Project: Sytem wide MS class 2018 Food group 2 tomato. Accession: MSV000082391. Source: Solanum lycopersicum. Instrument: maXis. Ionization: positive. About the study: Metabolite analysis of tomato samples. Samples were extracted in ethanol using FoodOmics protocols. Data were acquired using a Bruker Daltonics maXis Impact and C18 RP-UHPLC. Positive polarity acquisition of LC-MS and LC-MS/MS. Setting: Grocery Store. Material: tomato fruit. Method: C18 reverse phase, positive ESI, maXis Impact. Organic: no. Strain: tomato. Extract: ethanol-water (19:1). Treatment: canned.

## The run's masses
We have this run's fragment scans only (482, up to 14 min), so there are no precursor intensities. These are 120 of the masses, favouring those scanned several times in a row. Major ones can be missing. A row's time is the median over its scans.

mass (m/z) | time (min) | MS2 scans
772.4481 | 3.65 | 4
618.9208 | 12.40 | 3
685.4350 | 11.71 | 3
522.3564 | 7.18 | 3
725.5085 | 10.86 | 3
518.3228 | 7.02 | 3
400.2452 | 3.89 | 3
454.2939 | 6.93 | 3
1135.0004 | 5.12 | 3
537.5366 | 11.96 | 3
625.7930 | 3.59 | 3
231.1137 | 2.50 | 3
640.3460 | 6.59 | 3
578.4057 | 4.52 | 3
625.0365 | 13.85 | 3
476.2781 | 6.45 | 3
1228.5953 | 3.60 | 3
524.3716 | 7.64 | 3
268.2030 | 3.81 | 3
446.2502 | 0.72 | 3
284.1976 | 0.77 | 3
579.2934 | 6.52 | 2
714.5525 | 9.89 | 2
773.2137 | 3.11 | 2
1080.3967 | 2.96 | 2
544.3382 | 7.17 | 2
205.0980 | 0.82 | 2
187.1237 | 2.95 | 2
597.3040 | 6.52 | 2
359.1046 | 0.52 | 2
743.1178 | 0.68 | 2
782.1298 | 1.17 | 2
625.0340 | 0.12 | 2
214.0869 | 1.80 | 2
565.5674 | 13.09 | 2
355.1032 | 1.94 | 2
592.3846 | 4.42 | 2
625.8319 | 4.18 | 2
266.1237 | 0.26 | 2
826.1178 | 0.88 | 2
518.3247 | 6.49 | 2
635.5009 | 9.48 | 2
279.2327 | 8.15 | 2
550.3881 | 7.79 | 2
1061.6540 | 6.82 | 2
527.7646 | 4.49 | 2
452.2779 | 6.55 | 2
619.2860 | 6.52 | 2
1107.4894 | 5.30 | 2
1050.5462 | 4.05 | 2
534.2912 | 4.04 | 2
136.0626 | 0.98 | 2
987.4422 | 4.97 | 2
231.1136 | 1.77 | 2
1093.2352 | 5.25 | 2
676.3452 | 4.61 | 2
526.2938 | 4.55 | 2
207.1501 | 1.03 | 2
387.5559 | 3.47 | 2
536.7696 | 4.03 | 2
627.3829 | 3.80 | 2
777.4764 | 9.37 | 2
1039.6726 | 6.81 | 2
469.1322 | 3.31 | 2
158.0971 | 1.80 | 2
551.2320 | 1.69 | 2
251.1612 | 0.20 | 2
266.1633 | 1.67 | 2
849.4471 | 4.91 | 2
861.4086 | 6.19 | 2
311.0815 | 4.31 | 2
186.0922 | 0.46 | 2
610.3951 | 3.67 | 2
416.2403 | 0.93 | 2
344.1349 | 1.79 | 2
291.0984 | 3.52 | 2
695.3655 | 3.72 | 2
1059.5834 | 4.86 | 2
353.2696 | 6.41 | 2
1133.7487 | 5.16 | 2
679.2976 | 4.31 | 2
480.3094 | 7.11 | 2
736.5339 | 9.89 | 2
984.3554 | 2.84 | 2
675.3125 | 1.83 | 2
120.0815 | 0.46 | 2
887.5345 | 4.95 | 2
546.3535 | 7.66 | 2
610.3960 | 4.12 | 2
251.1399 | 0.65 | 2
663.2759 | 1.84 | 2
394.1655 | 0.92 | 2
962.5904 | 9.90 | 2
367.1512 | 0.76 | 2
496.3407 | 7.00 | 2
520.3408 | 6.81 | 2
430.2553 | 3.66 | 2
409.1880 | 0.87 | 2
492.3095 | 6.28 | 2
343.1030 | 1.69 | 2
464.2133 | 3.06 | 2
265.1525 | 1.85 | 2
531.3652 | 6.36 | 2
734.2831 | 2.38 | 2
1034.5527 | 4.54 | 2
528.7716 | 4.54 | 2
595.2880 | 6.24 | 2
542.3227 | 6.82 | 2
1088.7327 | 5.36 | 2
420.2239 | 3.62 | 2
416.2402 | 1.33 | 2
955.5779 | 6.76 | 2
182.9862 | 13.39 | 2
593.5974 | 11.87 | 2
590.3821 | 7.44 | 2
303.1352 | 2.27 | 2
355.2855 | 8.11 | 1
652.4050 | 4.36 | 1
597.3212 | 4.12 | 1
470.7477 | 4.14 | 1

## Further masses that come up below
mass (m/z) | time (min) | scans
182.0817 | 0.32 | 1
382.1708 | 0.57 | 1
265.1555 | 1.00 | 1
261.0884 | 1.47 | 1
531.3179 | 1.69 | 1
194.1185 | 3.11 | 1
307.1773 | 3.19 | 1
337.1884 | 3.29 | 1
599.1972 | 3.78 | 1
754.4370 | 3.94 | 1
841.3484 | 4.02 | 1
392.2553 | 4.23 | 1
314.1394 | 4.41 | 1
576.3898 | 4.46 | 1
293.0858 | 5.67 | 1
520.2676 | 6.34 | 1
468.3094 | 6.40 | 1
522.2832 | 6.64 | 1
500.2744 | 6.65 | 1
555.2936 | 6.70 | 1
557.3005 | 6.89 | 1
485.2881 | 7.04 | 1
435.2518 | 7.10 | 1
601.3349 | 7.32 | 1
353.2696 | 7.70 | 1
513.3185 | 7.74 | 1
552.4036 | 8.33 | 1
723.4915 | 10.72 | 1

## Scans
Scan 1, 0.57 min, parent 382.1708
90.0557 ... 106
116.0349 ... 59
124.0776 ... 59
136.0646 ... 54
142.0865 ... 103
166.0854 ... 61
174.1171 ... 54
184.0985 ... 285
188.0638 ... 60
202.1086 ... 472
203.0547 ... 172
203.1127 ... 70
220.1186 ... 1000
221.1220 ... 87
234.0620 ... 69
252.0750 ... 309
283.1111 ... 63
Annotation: Tentatively CC(C)(COC1OC(CO)C(O)C(O)C1O)C(O)C(=O)NCCC(=O)O or a related isomer (C15H27NO10, [M+H]+). Class: Fatty Acyls.
Candidates for C15H27NO10 [M+H]+, with the chance of each: CC(C)(COC1OC(CO)C(O)C(O)C1O)C(O)C(=O)NCCC(=O)O: 0.24; not listed: 0.76
Fragment ions: m/z 90.0557 C3H8NO2+; m/z 116.0349 C4H6NO3+; m/z 142.0865 C7H12NO2+; m/z 184.0985 C9H14NO3+ (loss of C6H14O7); m/z 202.1086 C9H16NO4+ (loss of C6H12O6); m/z 220.1186 C9H18NO5+ (loss of C6H10O5); m/z 234.0620 C8H12NO7+ (loss of C7H16O3)

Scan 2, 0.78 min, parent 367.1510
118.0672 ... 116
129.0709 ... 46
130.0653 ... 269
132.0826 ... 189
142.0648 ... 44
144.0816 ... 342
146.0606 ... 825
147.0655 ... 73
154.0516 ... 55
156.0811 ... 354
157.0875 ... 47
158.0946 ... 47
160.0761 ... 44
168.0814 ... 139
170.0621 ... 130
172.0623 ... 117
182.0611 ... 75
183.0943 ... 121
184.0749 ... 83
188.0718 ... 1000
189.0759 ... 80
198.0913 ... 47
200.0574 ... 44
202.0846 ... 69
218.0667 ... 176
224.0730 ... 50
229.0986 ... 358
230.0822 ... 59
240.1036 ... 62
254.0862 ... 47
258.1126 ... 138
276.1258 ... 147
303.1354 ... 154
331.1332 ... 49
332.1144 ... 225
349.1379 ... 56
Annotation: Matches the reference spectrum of 1-beta-D-Glucopyranosyl-L-tryptophan. Formula C17H22N2O7, ion [M+H]+, structure C1(CO)OC(n2cc(CC(N)C(=O)O)c3ccccc32)C(O)C(O)C1O. Belongs to Nucleoside and nucleotide analogues.
Fragment ions: m/z 129.0709 C10H9+; m/z 130.0653 C9H8N+ indolylmethyl (quinolinium); m/z 144.0816 C10H10N+; m/z 146.0606 C9H8NO+; m/z 154.0516 C7H8NO3+; m/z 156.0811 C11H10N+; m/z 160.0761 C10H10NO+; m/z 168.0814 C12H10N+ (loss of C5H13NO7); m/z 172.0623 C7H10NO4+ (loss of C10H13NO3); m/z 182.0611 C12H8NO+; m/z 188.0718 C11H10NO2+ (loss of C6H13NO5); m/z 218.0667 C8H12NO6+ (loss of C9H11NO); m/z 229.0986 C13H13N2O2+ (loss of C4H10O5); m/z 230.0822 C13H12NO3+ (loss of C4H11NO4); m/z 240.1036 C15H14NO2+; m/z 276.1258 C15H18NO4+ (loss of C2H5NO3); m/z 303.1354 C16H19N2O4+ (loss of CH2O2 + H2O); m/z 332.1144 C17H18NO6+ (loss of H2O + NH3)

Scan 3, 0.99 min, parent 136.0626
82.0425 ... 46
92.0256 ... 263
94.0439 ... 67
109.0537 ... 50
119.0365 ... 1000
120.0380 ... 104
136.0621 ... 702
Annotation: [M+H]+, C5H5N5, Nc1ncnc2[nH]cnc12, Adenine [level 2] A positional isomer or stereoisomer could give the same spectrum. Belongs to Imidazopyrimidines.
Fragment ions: m/z 92.0256 C4H2N3+ (loss of CH4N2); m/z 119.0365 C5H3N4+ (loss of NH3); m/z 136.0621 precursor

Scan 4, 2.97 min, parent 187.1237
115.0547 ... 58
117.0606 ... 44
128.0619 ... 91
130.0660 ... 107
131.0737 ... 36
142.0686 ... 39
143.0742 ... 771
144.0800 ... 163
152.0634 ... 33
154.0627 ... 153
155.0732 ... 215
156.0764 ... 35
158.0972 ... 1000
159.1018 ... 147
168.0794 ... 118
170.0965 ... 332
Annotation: [M+H]+ of C12H14N2; best candidate, uncertain: Tetrahydroharman, CC1NCCc2c1[nH]c1ccccc21.
Candidates for C12H14N2 [M+H]+, with the chance of each: Tetrahydroharman, CC1NCCc2c1[nH]c1ccccc21: 0.63; 1-methyl-2,3,4,5-tetrahydro-1H-pyrido[4,3-b]indole, CC1NCCc2[nH]c3ccccc3c21: 0.06; not listed: 0.31
Fragment ions: m/z 115.0547 C9H7+ (loss of C3H8N2); m/z 130.0660 C9H8N+ (loss of C3H7N); m/z 143.0742 C10H9N+•; m/z 155.0732 C11H9N+•; m/z 158.0972 C11H12N+ (loss of CH3N); m/z 170.0965 C12H12N+ (loss of NH3)

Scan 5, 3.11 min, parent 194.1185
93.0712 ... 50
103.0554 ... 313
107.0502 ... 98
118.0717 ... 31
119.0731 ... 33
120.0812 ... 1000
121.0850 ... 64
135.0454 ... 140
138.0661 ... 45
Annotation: [M+H]+ of C11H15NO2; best candidate, uncertain: Ethyl L-phenylalanate, CCOC(=O)C(N)Cc1ccccc1. Class: Carboxylic acids and derivatives.
Candidates for C11H15NO2 [M+H]+, with the chance of each: Ethyl L-phenylalanate, CCOC(=O)C(N)Cc1ccccc1: 0.63; not listed: 0.37
Fragment ions: m/z 93.0712 C7H9+ (loss of C4H7NO2); m/z 103.0554 C8H7+ (loss of C3H9NO2); m/z 107.0502 C7H7O+ (loss of C4H9NO); m/z 120.0812 C8H10N+ (loss of C3H6O2); m/z 135.0454 C8H7O2+ (loss of C3H9N)

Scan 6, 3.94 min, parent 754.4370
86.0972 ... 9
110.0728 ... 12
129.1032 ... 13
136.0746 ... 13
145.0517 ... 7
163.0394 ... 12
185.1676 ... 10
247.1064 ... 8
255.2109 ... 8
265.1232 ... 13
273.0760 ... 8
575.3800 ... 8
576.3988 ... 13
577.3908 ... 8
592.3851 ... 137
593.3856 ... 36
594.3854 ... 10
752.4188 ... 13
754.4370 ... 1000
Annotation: A weak lead: Hex2Cer 25:3;O2, C37H65NO13, [M+Na]+.
Fragment ions: m/z 86.0972 C5H12N+; m/z 136.0746 C6H11NNaO+; m/z 163.0394 C9H7O3+; m/z 265.1232 C18H17O2+; m/z 592.3851 C31H55NNaO8+ (loss of C6H10O5); m/z 754.4370 precursor

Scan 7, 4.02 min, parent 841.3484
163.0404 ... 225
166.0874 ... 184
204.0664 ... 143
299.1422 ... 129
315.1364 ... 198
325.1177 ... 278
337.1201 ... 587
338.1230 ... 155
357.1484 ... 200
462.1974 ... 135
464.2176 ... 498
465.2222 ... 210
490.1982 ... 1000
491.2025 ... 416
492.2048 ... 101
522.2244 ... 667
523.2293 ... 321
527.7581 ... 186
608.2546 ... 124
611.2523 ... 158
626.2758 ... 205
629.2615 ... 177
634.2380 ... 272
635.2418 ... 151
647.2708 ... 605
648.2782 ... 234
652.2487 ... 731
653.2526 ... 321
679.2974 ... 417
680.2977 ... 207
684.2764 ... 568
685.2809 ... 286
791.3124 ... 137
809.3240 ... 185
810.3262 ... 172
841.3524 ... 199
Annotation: Tentatively COC(=O)C1C(=O)c2c([nH]c(Cc3[nH]c(C=O)c(C)c3CCOC3OC(CO)C(O)C(O)C3O)c2C)C1c1[nH]c(CC2NC(=O)C(C(O)CO)=C2C)c(C)c1CCC(=O)O or a related isomer (C41H52N4O15, [M+H]+). Class: Tetrapyrroles and derivatives.
Fragment ions: m/z 163.0404 C9H7O3+; m/z 166.0874 C9H12NO2+; m/z 204.0664 C11H10NO3+; m/z 299.1422 C20H17N3+•; m/z 315.1364 C17H19N2O4+; m/z 325.1177 C15H19NO7+•; m/z 337.1201 C19H17N2O4+; m/z 357.1484 C22H19N3O2+•; m/z 464.2176 C23H32N2O8+•; m/z 490.1982 C27H28N3O6+; m/z 522.2244 C28H32N3O7+; m/z 608.2546 C33H38NO10+; m/z 611.2523 C33H39O11+; m/z 635.2418 C25H39N4O15+; m/z 648.2782 C31H42N3O12+ (loss of C10H11NO3); m/z 652.2487 C30H40N2O14+•; m/z 679.2974 C34H47O14+ (loss of C7H6N4O); m/z 684.2764 C31H44N2O15+•; m/z 685.2809 C38H41N2O10+; m/z 841.3524 precursor

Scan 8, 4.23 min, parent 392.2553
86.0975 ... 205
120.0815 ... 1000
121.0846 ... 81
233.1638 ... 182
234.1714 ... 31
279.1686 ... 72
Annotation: Tentatively Phe-Leu-Ile, CCC(C)C(NC(=O)C(CC(C)C)NC(=O)C(N)Cc1ccccc1)C(=O)O or a related isomer (C21H33N3O4, [M+H]+). Class: Polypeptides.
Fragment ions: m/z 86.0975 C5H12N+; m/z 120.0815 C8H10N+

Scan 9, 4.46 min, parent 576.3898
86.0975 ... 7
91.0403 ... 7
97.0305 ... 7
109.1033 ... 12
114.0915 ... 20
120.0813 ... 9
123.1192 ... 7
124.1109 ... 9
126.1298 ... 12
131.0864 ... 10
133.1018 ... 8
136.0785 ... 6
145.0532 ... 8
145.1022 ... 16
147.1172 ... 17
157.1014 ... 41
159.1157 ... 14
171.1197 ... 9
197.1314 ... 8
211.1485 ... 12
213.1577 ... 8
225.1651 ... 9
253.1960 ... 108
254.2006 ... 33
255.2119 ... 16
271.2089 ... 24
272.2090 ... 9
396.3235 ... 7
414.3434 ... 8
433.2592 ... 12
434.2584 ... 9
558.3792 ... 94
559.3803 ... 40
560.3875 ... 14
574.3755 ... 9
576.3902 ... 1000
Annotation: Tentatively 3beta-{O-glucopyranosyloxy}-22alphaN-spirosol-5-ene, CC1CCC2(NC1)OC1CC3C4CC=C5CC(OC6OC(CO)C(O)C(O)C6O)CCC5(C)C4CCC3(C)C1C2C or a related isomer (C33H53NO7, [M+H]+). Class: Steroids and steroid derivatives.
Fragment ions: m/z 86.0975 C5H12N+; m/z 91.0403 C3H7O3+; m/z 114.0915 C6H12NO+; m/z 120.0813 C8H10N+; m/z 131.0864 C10H11+; m/z 133.1018 C10H13+; m/z 145.1022 C11H13+; m/z 147.1172 C11H15+; m/z 157.1014 C12H13+; m/z 211.1485 C16H19+; m/z 225.1651 C17H21+; m/z 253.1960 C19H25+; m/z 255.2119 C19H27+; m/z 433.2592 C25H37O6+ (loss of C8H17NO); m/z 558.3792 C33H52NO6+ (loss of H2O); m/z 576.3902 precursor

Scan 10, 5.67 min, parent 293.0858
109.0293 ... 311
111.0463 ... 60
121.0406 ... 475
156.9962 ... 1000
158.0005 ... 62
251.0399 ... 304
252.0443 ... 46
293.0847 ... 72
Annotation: C15H16O4S, seen as [M+H]+; assigned to 4-((4-Isopropoxyphenyl)sulfonyl)phenol, CC(C)Oc1ccc(S(=O)(=O)c2ccc(O)cc2)cc1. Class: Benzene and substituted derivatives.
Candidates for C15H16O4S [M+H]+, with the chance of each: 4-((4-Isopropoxyphenyl)sulfonyl)phenol, CC(C)Oc1ccc(S(=O)(=O)c2ccc(O)cc2)cc1: 0.91; not listed: 0.09
Fragment ions: m/z 109.0293 C6H5O2+ (loss of C9H12O2S); m/z 156.9962 C6H5O3S+ (piece *S(=O)(=O)c1ccc(O)cc1); m/z 251.0399 C12H11O4S+ (loss of C3H6); m/z 293.0847 precursor

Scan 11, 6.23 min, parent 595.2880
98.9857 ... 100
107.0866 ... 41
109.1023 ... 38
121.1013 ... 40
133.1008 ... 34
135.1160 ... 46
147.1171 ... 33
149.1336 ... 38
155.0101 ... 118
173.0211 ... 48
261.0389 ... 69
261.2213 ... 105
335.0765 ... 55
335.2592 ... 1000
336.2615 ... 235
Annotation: Probably LPI 18:3, C27H47O12P, as [M+H]+.
Fragment ions: m/z 107.0866 C8H11+; m/z 173.0211 C3H10O6P+; m/z 261.0389 C6H14O9P+; m/z 335.0765 C9H20O11P+; m/z 335.2592 C21H35O3+

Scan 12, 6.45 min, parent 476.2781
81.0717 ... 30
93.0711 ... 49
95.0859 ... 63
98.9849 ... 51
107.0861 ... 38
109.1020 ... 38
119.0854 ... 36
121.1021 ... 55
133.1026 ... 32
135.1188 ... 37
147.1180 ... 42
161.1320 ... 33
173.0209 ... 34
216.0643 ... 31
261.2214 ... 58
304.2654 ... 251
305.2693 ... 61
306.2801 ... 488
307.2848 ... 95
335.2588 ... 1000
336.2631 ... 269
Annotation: Fragments are those of a lysophosphatidylethanolamine. Mass fits LPE 18:3, C23H42NO7P, as [M+H]+.
Fragment ions: m/z 93.0711 C7H9+; m/z 95.0859 C7H11+; m/z 98.9849 H4O4P+; m/z 121.1021 C9H13+; m/z 147.1180 C11H15+; m/z 304.2654 C20H34NO+ (loss of C3H9O6P); m/z 306.2801 C20H36NO+ (loss of C3H7O6P); m/z 335.2588 C21H35O3+ (loss of C2H8NO4P)

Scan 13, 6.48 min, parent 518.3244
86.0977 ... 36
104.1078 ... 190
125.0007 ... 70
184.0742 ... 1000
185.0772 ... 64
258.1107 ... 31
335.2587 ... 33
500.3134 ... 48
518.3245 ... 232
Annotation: Lipid: LPC 18:3 (C26H48NO7P, [M+H]+). The chain is known only by its carbons and double bonds.
Fragment ions: m/z 104.1078 C5H14NO+; m/z 125.0007 C2H6O4P+; m/z 184.0742 C5H15NO4P+; m/z 518.3245 precursor

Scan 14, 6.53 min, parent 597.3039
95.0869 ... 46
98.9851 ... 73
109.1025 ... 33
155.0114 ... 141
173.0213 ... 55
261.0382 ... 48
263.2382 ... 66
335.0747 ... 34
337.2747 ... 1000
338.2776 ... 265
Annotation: A weak lead: LPI 18:2, C27H49O12P, [M+H]+.
Fragment ions: m/z 95.0869 C7H11+; m/z 98.9851 H4O4P+; m/z 155.0114 C3H8O5P+; m/z 173.0213 C3H10O6P+; m/z 261.0382 C6H14O9P+; m/z 263.2382 C18H31O+; m/z 337.2747 C21H37O3+

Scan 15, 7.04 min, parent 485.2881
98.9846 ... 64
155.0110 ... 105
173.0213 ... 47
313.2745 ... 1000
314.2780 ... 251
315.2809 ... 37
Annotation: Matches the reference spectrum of LPG 16:0: C22H45O9P, ion [M+H]+. Branching and the place of the chain on the backbone are not determined. Compound class: lysophosphatidylglycerol.
Fragment ions: m/z 155.0110 C3H8O5P+; m/z 173.0213 C3H10O6P+; m/z 313.2745 C19H37O3+ (loss of C3H9O6P)

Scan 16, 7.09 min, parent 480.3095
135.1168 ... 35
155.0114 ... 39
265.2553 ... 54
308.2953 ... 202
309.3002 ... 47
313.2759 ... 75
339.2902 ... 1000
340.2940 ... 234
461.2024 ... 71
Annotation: lysophosphatidylethanolamine; LPE 18:1; C23H46NO7P; [M+H]+. The chain is known only by its carbons and double bonds.
Fragment ions: m/z 265.2553 C18H33O+; m/z 308.2953 C20H38NO+ (loss of C3H9O6P); m/z 313.2759 C19H37O3+ (loss of C4H10NO4P); m/z 339.2902 C21H39O3+ (loss of C2H8NO4P)

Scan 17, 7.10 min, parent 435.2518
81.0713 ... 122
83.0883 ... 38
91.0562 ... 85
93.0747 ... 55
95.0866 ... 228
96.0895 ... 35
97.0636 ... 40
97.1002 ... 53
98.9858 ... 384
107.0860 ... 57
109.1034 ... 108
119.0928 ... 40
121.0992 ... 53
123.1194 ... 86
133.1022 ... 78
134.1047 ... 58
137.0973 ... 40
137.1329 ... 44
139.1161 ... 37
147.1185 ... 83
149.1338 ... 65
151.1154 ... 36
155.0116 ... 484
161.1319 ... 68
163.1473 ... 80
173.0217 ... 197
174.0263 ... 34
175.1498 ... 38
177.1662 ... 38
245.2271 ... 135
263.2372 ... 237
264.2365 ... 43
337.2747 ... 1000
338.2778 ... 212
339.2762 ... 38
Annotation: A weak lead: LPA 18:2, C21H39O7P, [M+H]+.
Fragment ions: m/z 81.0713 C6H9+; m/z 95.0866 C7H11+; m/z 107.0860 C8H11+; m/z 133.1022 C10H13+; m/z 137.1329 C10H17+; m/z 147.1185 C11H15+; m/z 149.1338 C11H17+; m/z 155.0116 C3H8O5P+; m/z 173.0217 C3H10O6P+; m/z 245.2271 C18H29+; m/z 263.2372 C18H31O+ (loss of C3H9O6P); m/z 337.2747 C21H37O3+ (loss of H3PO4)

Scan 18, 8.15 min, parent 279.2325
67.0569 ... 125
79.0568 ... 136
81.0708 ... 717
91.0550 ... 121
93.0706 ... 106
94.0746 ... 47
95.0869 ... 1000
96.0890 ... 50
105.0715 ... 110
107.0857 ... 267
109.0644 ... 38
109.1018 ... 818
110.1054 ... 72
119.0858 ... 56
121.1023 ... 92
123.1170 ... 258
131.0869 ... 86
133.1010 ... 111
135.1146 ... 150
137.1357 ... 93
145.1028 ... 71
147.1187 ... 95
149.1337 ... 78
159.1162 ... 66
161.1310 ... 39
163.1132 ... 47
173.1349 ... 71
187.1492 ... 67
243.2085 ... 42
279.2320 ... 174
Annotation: Probably FA 18:3, C18H30O2, as [M+H]+.
Fragment ions: m/z 81.0708 C6H9+ (loss of C12H22O2); m/z 91.0550 C7H7+ (loss of C11H24O2); m/z 93.0706 C7H9+ (loss of C11H22O2); m/z 95.0869 C7H11+ (loss of C11H20O2); m/z 107.0857 C8H11+ (loss of C10H20O2); m/z 109.1018 C8H13+ (loss of C10H18O2); m/z 119.0858 C9H11+ (loss of C9H20O2); m/z 121.1023 C9H13+ (loss of C9H18O2); m/z 123.1170 C9H15+ (loss of C9H16O2); m/z 131.0869 C10H11+; m/z 133.1010 C10H13+ (loss of C8H18O2); m/z 145.1028 C11H13+; m/z 149.1337 C11H17+ (loss of C7H14O2); m/z 163.1132 C11H15O+ (loss of C7H16O); m/z 279.2320 precursor

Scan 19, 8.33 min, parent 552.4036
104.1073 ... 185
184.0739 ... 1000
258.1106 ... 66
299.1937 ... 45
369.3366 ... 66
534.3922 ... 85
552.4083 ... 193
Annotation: Fragments are those of a lysophosphatidylcholine. Mass fits LPC 20:0, C28H58NO7P, as [M+H]+. Branching and the place of the chain on the backbone are not determined.
Fragment ions: m/z 104.1073 C5H14NO+; m/z 184.0739 C5H15NO4P+; m/z 258.1106 C8H21NO6P+; m/z 369.3366 C23H45O3+ (loss of C5H14NO4P); m/z 534.3922 C28H57NO6P+ (loss of H2O); m/z 552.4083 precursor

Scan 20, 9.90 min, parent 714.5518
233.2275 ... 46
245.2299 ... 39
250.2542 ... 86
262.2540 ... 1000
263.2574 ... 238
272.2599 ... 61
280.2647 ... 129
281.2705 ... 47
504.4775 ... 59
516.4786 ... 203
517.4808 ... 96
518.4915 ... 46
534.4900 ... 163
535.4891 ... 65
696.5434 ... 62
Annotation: A weak lead: HexCer 34:2;O3, C40H75NO9, [M+H]+.
Fragment ions: m/z 233.2275 C17H29+; m/z 250.2542 C17H32N+; m/z 262.2540 C18H32N+; m/z 272.2599 C16H34NO2+; m/z 280.2647 C18H34NO+; m/z 516.4786 C34H62NO2+ (loss of C6H14O7); m/z 534.4900 C34H64NO3+ (loss of C6H12O6); m/z 535.4891 C38H63O+; m/z 696.5434 C40H74NO8+ (loss of H2O)

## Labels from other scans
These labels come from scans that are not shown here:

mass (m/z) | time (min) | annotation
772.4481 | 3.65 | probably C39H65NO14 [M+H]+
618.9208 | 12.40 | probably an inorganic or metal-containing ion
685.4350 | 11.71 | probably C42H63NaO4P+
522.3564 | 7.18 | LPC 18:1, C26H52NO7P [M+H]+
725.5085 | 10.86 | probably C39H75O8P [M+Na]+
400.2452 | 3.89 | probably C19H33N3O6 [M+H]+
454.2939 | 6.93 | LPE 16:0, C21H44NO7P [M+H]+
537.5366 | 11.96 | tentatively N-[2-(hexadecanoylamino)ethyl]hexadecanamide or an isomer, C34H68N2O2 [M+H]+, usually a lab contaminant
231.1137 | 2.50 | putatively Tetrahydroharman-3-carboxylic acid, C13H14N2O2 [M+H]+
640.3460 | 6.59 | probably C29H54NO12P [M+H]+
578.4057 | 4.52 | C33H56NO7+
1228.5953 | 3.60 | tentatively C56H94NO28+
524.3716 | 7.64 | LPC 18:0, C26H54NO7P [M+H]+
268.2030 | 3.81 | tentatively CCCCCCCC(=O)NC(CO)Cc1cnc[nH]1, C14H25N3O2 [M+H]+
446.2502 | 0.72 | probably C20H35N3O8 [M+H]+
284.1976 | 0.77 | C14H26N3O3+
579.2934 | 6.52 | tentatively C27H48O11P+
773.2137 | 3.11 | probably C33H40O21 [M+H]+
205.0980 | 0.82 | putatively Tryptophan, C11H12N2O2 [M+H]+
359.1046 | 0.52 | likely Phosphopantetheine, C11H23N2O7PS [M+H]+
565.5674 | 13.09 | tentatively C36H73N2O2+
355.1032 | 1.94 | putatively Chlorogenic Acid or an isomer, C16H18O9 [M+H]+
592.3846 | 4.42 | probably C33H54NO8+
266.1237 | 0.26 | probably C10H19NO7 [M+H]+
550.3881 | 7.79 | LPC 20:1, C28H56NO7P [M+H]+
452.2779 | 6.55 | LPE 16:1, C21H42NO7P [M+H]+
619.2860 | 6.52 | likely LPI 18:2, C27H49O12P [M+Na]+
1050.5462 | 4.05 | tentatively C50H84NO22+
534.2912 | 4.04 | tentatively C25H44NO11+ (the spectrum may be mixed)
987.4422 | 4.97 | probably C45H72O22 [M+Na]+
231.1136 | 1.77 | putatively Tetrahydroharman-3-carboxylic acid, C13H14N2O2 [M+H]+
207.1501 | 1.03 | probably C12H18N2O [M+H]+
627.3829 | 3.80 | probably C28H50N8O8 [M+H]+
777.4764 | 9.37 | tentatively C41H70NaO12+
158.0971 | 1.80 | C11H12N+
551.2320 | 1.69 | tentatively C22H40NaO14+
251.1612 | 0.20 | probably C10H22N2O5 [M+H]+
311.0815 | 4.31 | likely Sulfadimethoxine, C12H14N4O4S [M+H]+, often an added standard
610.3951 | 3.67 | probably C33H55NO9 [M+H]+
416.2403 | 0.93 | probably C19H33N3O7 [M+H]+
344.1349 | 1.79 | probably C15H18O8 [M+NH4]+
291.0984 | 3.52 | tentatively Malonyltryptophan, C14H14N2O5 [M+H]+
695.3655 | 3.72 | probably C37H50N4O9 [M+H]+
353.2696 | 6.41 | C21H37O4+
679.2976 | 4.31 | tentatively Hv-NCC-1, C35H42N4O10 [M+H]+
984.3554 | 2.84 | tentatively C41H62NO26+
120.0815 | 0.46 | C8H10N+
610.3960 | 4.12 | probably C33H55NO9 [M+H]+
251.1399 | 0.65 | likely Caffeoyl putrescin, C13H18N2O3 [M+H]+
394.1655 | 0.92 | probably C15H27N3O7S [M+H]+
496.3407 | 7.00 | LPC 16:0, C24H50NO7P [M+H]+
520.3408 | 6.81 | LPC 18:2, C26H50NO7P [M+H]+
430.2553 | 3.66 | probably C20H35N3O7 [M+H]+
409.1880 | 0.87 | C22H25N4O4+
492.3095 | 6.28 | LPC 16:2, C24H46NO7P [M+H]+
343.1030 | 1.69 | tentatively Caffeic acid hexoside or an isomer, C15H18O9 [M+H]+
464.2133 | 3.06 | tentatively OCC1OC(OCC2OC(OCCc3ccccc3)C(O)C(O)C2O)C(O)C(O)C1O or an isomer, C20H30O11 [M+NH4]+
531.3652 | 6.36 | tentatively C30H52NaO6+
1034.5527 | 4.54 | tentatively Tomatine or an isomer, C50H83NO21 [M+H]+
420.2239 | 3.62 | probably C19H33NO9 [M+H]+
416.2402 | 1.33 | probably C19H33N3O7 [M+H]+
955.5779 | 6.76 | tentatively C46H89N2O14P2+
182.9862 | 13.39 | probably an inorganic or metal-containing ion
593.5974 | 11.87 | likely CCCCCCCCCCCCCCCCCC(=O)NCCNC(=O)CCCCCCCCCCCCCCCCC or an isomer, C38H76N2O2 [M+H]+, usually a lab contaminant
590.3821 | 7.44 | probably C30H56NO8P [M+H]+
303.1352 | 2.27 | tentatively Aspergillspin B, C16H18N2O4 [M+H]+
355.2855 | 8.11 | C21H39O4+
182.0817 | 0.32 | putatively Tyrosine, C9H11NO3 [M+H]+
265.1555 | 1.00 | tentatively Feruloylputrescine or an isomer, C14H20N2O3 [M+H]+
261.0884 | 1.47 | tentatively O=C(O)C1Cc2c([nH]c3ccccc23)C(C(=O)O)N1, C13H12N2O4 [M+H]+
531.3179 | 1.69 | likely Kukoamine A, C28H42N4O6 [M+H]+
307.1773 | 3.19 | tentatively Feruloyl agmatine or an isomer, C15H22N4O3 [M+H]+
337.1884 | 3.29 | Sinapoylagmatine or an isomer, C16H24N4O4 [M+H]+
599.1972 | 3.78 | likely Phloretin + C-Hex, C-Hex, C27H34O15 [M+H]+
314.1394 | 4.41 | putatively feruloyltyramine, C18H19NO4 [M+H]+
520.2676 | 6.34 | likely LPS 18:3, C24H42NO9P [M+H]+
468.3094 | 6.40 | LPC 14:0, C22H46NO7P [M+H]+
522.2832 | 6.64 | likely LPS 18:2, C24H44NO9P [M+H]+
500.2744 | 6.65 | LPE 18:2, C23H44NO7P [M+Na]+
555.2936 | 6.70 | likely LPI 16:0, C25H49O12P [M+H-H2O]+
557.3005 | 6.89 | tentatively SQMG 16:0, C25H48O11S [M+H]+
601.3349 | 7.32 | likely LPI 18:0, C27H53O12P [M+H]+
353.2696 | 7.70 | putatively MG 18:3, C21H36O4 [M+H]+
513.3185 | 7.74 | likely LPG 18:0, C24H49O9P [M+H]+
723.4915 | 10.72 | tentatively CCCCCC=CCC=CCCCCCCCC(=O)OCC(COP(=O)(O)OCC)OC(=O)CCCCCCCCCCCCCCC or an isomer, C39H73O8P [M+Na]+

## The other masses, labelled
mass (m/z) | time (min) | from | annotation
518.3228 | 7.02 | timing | probably [M+Na]+ of the molecule that gives 496.3407 (LPC 16:0)
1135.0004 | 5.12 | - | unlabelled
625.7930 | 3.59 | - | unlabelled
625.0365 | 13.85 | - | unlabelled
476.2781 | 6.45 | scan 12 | LPE 18:3, C23H42NO7P [M+H]+
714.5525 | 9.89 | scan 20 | tentatively HexCer 34:2;O3, C40H75NO9 [M+H]+
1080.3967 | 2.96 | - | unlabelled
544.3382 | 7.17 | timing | probably [M+Na]+ of the molecule that gives 522.3564 (LPC 18:1)
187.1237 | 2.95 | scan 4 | tentatively Tetrahydroharman, C12H14N2 [M+H]+
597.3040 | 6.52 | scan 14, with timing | probably [M+H]+ of the molecule that gives 619.2860 (likely LPI 18:2)
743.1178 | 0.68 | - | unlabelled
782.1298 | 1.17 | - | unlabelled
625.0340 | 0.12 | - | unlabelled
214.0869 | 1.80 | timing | probably [M+H-NH3]+ of the molecule that gives 231.1136 (putatively Tetrahydroharman-3-carboxylic acid)
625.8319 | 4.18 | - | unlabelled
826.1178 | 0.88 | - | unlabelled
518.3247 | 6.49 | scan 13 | LPC 18:3, C26H48NO7P [M+H]+
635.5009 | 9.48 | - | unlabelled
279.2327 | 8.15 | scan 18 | likely FA 18:3, C18H30O2 [M+H]+
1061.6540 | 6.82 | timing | probably [2M+Na]+ of the molecule that gives 520.3408 (LPC 18:2)
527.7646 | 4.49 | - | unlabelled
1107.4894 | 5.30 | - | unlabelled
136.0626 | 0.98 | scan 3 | putatively Adenine, C5H5N5 [M+H]+
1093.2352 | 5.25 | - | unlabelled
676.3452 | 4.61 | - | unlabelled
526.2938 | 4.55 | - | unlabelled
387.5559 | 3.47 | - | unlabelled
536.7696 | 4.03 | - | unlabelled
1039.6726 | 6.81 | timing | probably [2M+H]+ of the molecule that gives 520.3408 (LPC 18:2)
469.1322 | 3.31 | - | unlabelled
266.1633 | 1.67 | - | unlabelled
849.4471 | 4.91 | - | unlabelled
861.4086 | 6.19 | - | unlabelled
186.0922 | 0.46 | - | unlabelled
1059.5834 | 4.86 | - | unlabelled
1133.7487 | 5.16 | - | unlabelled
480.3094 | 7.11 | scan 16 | LPE 18:1, C23H46NO7P [M+H]+
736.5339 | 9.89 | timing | probably [M+Na]+ of the molecule that gives 714.5525 (tentatively HexCer 34:2;O3)
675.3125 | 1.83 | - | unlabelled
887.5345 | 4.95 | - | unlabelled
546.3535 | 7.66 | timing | probably [M+Na]+ of the molecule that gives 524.3716 (LPC 18:0)
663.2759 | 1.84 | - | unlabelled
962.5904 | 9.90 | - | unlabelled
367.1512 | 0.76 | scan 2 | putatively 1-beta-D-Glucopyranosyl-L-tryptophan, C17H22N2O7 [M+H]+
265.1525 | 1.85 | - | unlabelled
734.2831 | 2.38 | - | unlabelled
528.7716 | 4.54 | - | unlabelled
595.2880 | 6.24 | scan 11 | likely LPI 18:3, C27H47O12P [M+H]+
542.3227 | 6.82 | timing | probably [M+Na]+ of the molecule that gives 520.3408 (LPC 18:2)
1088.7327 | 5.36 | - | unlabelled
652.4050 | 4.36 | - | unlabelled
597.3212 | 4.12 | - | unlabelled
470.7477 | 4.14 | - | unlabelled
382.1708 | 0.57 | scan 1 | tentatively CC(C)(COC1OC(CO)C(O)C(O)C1O)C(O)C(=O)NCCC(=O)O or an isomer, C15H27NO10 [M+H]+
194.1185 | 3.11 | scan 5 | tentatively Ethyl L-phenylalanate, C11H15NO2 [M+H]+
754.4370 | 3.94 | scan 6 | tentatively Hex2Cer 25:3;O2, C37H65NO13 [M+Na]+
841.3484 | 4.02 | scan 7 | tentatively COC(=O)C1C(=O)c2c([nH]c(Cc3[nH]c(C=O)c(C)c3CCOC3OC(CO)C(O)C(O)C3O)c2C)C1c1[nH]c(CC2NC(=O)C(C(O)CO)=C2C)c(C)c1CCC(=O)O or an isomer, C41H52N4O15 [M+H]+
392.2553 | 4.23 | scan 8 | tentatively Phe-Leu-Ile or an isomer, C21H33N3O4 [M+H]+
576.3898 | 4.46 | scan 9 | tentatively 3beta-{O-glucopyranosyloxy}-22alphaN-spirosol-5-ene or an isomer, C33H53NO7 [M+H]+
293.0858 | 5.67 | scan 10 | 4-((4-Isopropoxyphenyl)sulfonyl)phenol, C15H16O4S [M+H]+, usually a lab contaminant
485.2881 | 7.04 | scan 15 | putatively LPG 16:0, C22H45O9P [M+H]+
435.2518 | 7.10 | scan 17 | tentatively LPA 18:2, C21H39O7P [M+H]+
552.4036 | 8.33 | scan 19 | LPC 20:0, C28H58NO7P [M+H]+

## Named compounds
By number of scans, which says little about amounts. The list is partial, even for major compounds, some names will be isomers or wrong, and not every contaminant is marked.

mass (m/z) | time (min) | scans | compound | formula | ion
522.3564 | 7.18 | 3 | LPC 18:1 | C26H52NO7P | [M+H]+
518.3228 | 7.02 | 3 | LPC 16:0 | C24H50NO7P | probably [M+Na]+
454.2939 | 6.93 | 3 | LPE 16:0 | C21H44NO7P | [M+H]+
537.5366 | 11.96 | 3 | tentatively N-[2-(hexadecanoylamino)ethyl]hexadecanamide or an isomer, usually a lab contaminant | C34H68N2O2 | [M+H]+
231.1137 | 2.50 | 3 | putatively Tetrahydroharman-3-carboxylic acid | C13H14N2O2 | [M+H]+
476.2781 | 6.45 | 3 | LPE 18:3 | C23H42NO7P | [M+H]+
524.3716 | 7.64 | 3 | LPC 18:0 | C26H54NO7P | [M+H]+
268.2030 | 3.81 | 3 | tentatively CCCCCCCC(=O)NC(CO)Cc1cnc[nH]1 | C14H25N3O2 | [M+H]+
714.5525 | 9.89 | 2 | tentatively HexCer 34:2;O3 | C40H75NO9 | [M+H]+
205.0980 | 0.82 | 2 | putatively Tryptophan | C11H12N2O2 | [M+H]+
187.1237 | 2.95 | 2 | tentatively Tetrahydroharman | C12H14N2 | [M+H]+
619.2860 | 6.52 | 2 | likely LPI 18:2 | C27H49O12P | [M+Na]+
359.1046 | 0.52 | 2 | likely Phosphopantetheine | C11H23N2O7PS | [M+H]+
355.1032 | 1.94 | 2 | putatively Chlorogenic Acid or an isomer | C16H18O9 | [M+H]+
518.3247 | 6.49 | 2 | LPC 18:3 | C26H48NO7P | [M+H]+
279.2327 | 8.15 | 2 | likely FA 18:3 | C18H30O2 | [M+H]+
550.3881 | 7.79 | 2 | LPC 20:1 | C28H56NO7P | [M+H]+
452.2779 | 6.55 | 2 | LPE 16:1 | C21H42NO7P | [M+H]+
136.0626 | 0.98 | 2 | putatively Adenine | C5H5N5 | [M+H]+
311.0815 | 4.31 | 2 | likely Sulfadimethoxine, often an added standard | C12H14N4O4S | [M+H]+
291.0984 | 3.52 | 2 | tentatively Malonyltryptophan | C14H14N2O5 | [M+H]+
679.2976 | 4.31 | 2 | tentatively Hv-NCC-1 | C35H42N4O10 | [M+H]+
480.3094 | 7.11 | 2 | LPE 18:1 | C23H46NO7P | [M+H]+
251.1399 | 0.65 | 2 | likely Caffeoyl putrescin | C13H18N2O3 | [M+H]+
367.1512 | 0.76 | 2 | putatively 1-beta-D-Glucopyranosyl-L-tryptophan | C17H22N2O7 | [M+H]+
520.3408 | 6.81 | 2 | LPC 18:2 | C26H50NO7P | [M+H]+
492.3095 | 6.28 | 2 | LPC 16:2 | C24H46NO7P | [M+H]+
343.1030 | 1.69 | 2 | tentatively Caffeic acid hexoside or an isomer | C15H18O9 | [M+H]+
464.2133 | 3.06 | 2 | tentatively OCC1OC(OCC2OC(OCCc3ccccc3)C(O)C(O)C2O)C(O)C(O)C1O or an isomer | C20H30O11 | [M+NH4]+
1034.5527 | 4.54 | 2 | tentatively Tomatine or an isomer | C50H83NO21 | [M+H]+
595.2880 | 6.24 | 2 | likely LPI 18:3 | C27H47O12P | [M+H]+
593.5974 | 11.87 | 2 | likely CCCCCCCCCCCCCCCCCC(=O)NCCNC(=O)CCCCCCCCCCCCCCCCC or an isomer, usually a lab contaminant | C38H76N2O2 | [M+H]+
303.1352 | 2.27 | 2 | tentatively Aspergillspin B | C16H18N2O4 | [M+H]+
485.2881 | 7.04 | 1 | putatively LPG 16:0 | C22H45O9P | [M+H]+
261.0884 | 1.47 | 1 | tentatively O=C(O)C1Cc2c([nH]c3ccccc23)C(C(=O)O)N1 | C13H12N2O4 | [M+H]+
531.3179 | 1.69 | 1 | likely Kukoamine A | C28H42N4O6 | [M+H]+
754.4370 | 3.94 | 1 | tentatively Hex2Cer 25:3;O2 | C37H65NO13 | [M+Na]+
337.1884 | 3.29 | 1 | Sinapoylagmatine or an isomer | C16H24N4O4 | [M+H]+
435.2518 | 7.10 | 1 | tentatively LPA 18:2 | C21H39O7P | [M+H]+
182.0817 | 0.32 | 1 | putatively Tyrosine | C9H11NO3 | [M+H]+
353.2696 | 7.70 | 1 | putatively MG 18:3 | C21H36O4 | [M+H]+
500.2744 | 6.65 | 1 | LPE 18:2 | C23H44NO7P | [M+Na]+
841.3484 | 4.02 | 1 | tentatively COC(=O)C1C(=O)c2c([nH]c(Cc3[nH]c(C=O)c(C)c3CCOC3OC(CO)C(O)C(O)C3O)c2C)C1c1[nH]c(CC2NC(=O)C(C(O)CO)=C2C)c(C)c1CCC(=O)O or an isomer | C41H52N4O15 | [M+H]+
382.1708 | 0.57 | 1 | tentatively CC(C)(COC1OC(CO)C(O)C(O)C1O)C(O)C(=O)NCCC(=O)O or an isomer | C15H27NO10 | [M+H]+
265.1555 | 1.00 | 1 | tentatively Feruloylputrescine or an isomer | C14H20N2O3 | [M+H]+
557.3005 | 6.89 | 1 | tentatively SQMG 16:0 | C25H48O11S | [M+H]+
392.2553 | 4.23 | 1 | tentatively Phe-Leu-Ile or an isomer | C21H33N3O4 | [M+H]+
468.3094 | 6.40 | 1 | LPC 14:0 | C22H46NO7P | [M+H]+
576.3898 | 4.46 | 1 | tentatively 3beta-{O-glucopyranosyloxy}-22alphaN-spirosol-5-ene or an isomer | C33H53NO7 | [M+H]+
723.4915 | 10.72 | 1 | tentatively CCCCCC=CCC=CCCCCCCCC(=O)OCC(COP(=O)(O)OCC)OC(=O)CCCCCCCCCCCCCCC or an isomer | C39H73O8P | [M+Na]+
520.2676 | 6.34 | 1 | likely LPS 18:3 | C24H42NO9P | [M+H]+
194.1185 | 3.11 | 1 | tentatively Ethyl L-phenylalanate | C11H15NO2 | [M+H]+
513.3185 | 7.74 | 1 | likely LPG 18:0 | C24H49O9P | [M+H]+
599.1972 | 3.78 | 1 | likely Phloretin + C-Hex, C-Hex | C27H34O15 | [M+H]+
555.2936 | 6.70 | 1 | likely LPI 16:0 | C25H49O12P | [M+H-H2O]+
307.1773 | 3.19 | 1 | tentatively Feruloyl agmatine or an isomer | C15H22N4O3 | [M+H]+
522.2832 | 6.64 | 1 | likely LPS 18:2 | C24H44NO9P | [M+H]+
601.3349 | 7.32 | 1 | likely LPI 18:0 | C27H53O12P | [M+H]+
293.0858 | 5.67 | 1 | 4-((4-Isopropoxyphenyl)sulfonyl)phenol, usually a lab contaminant | C15H16O4S | [M+H]+
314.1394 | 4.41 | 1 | putatively feruloyltyramine | C18H19NO4 | [M+H]+
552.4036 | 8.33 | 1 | LPC 20:0 | C28H58NO7P | [M+H]+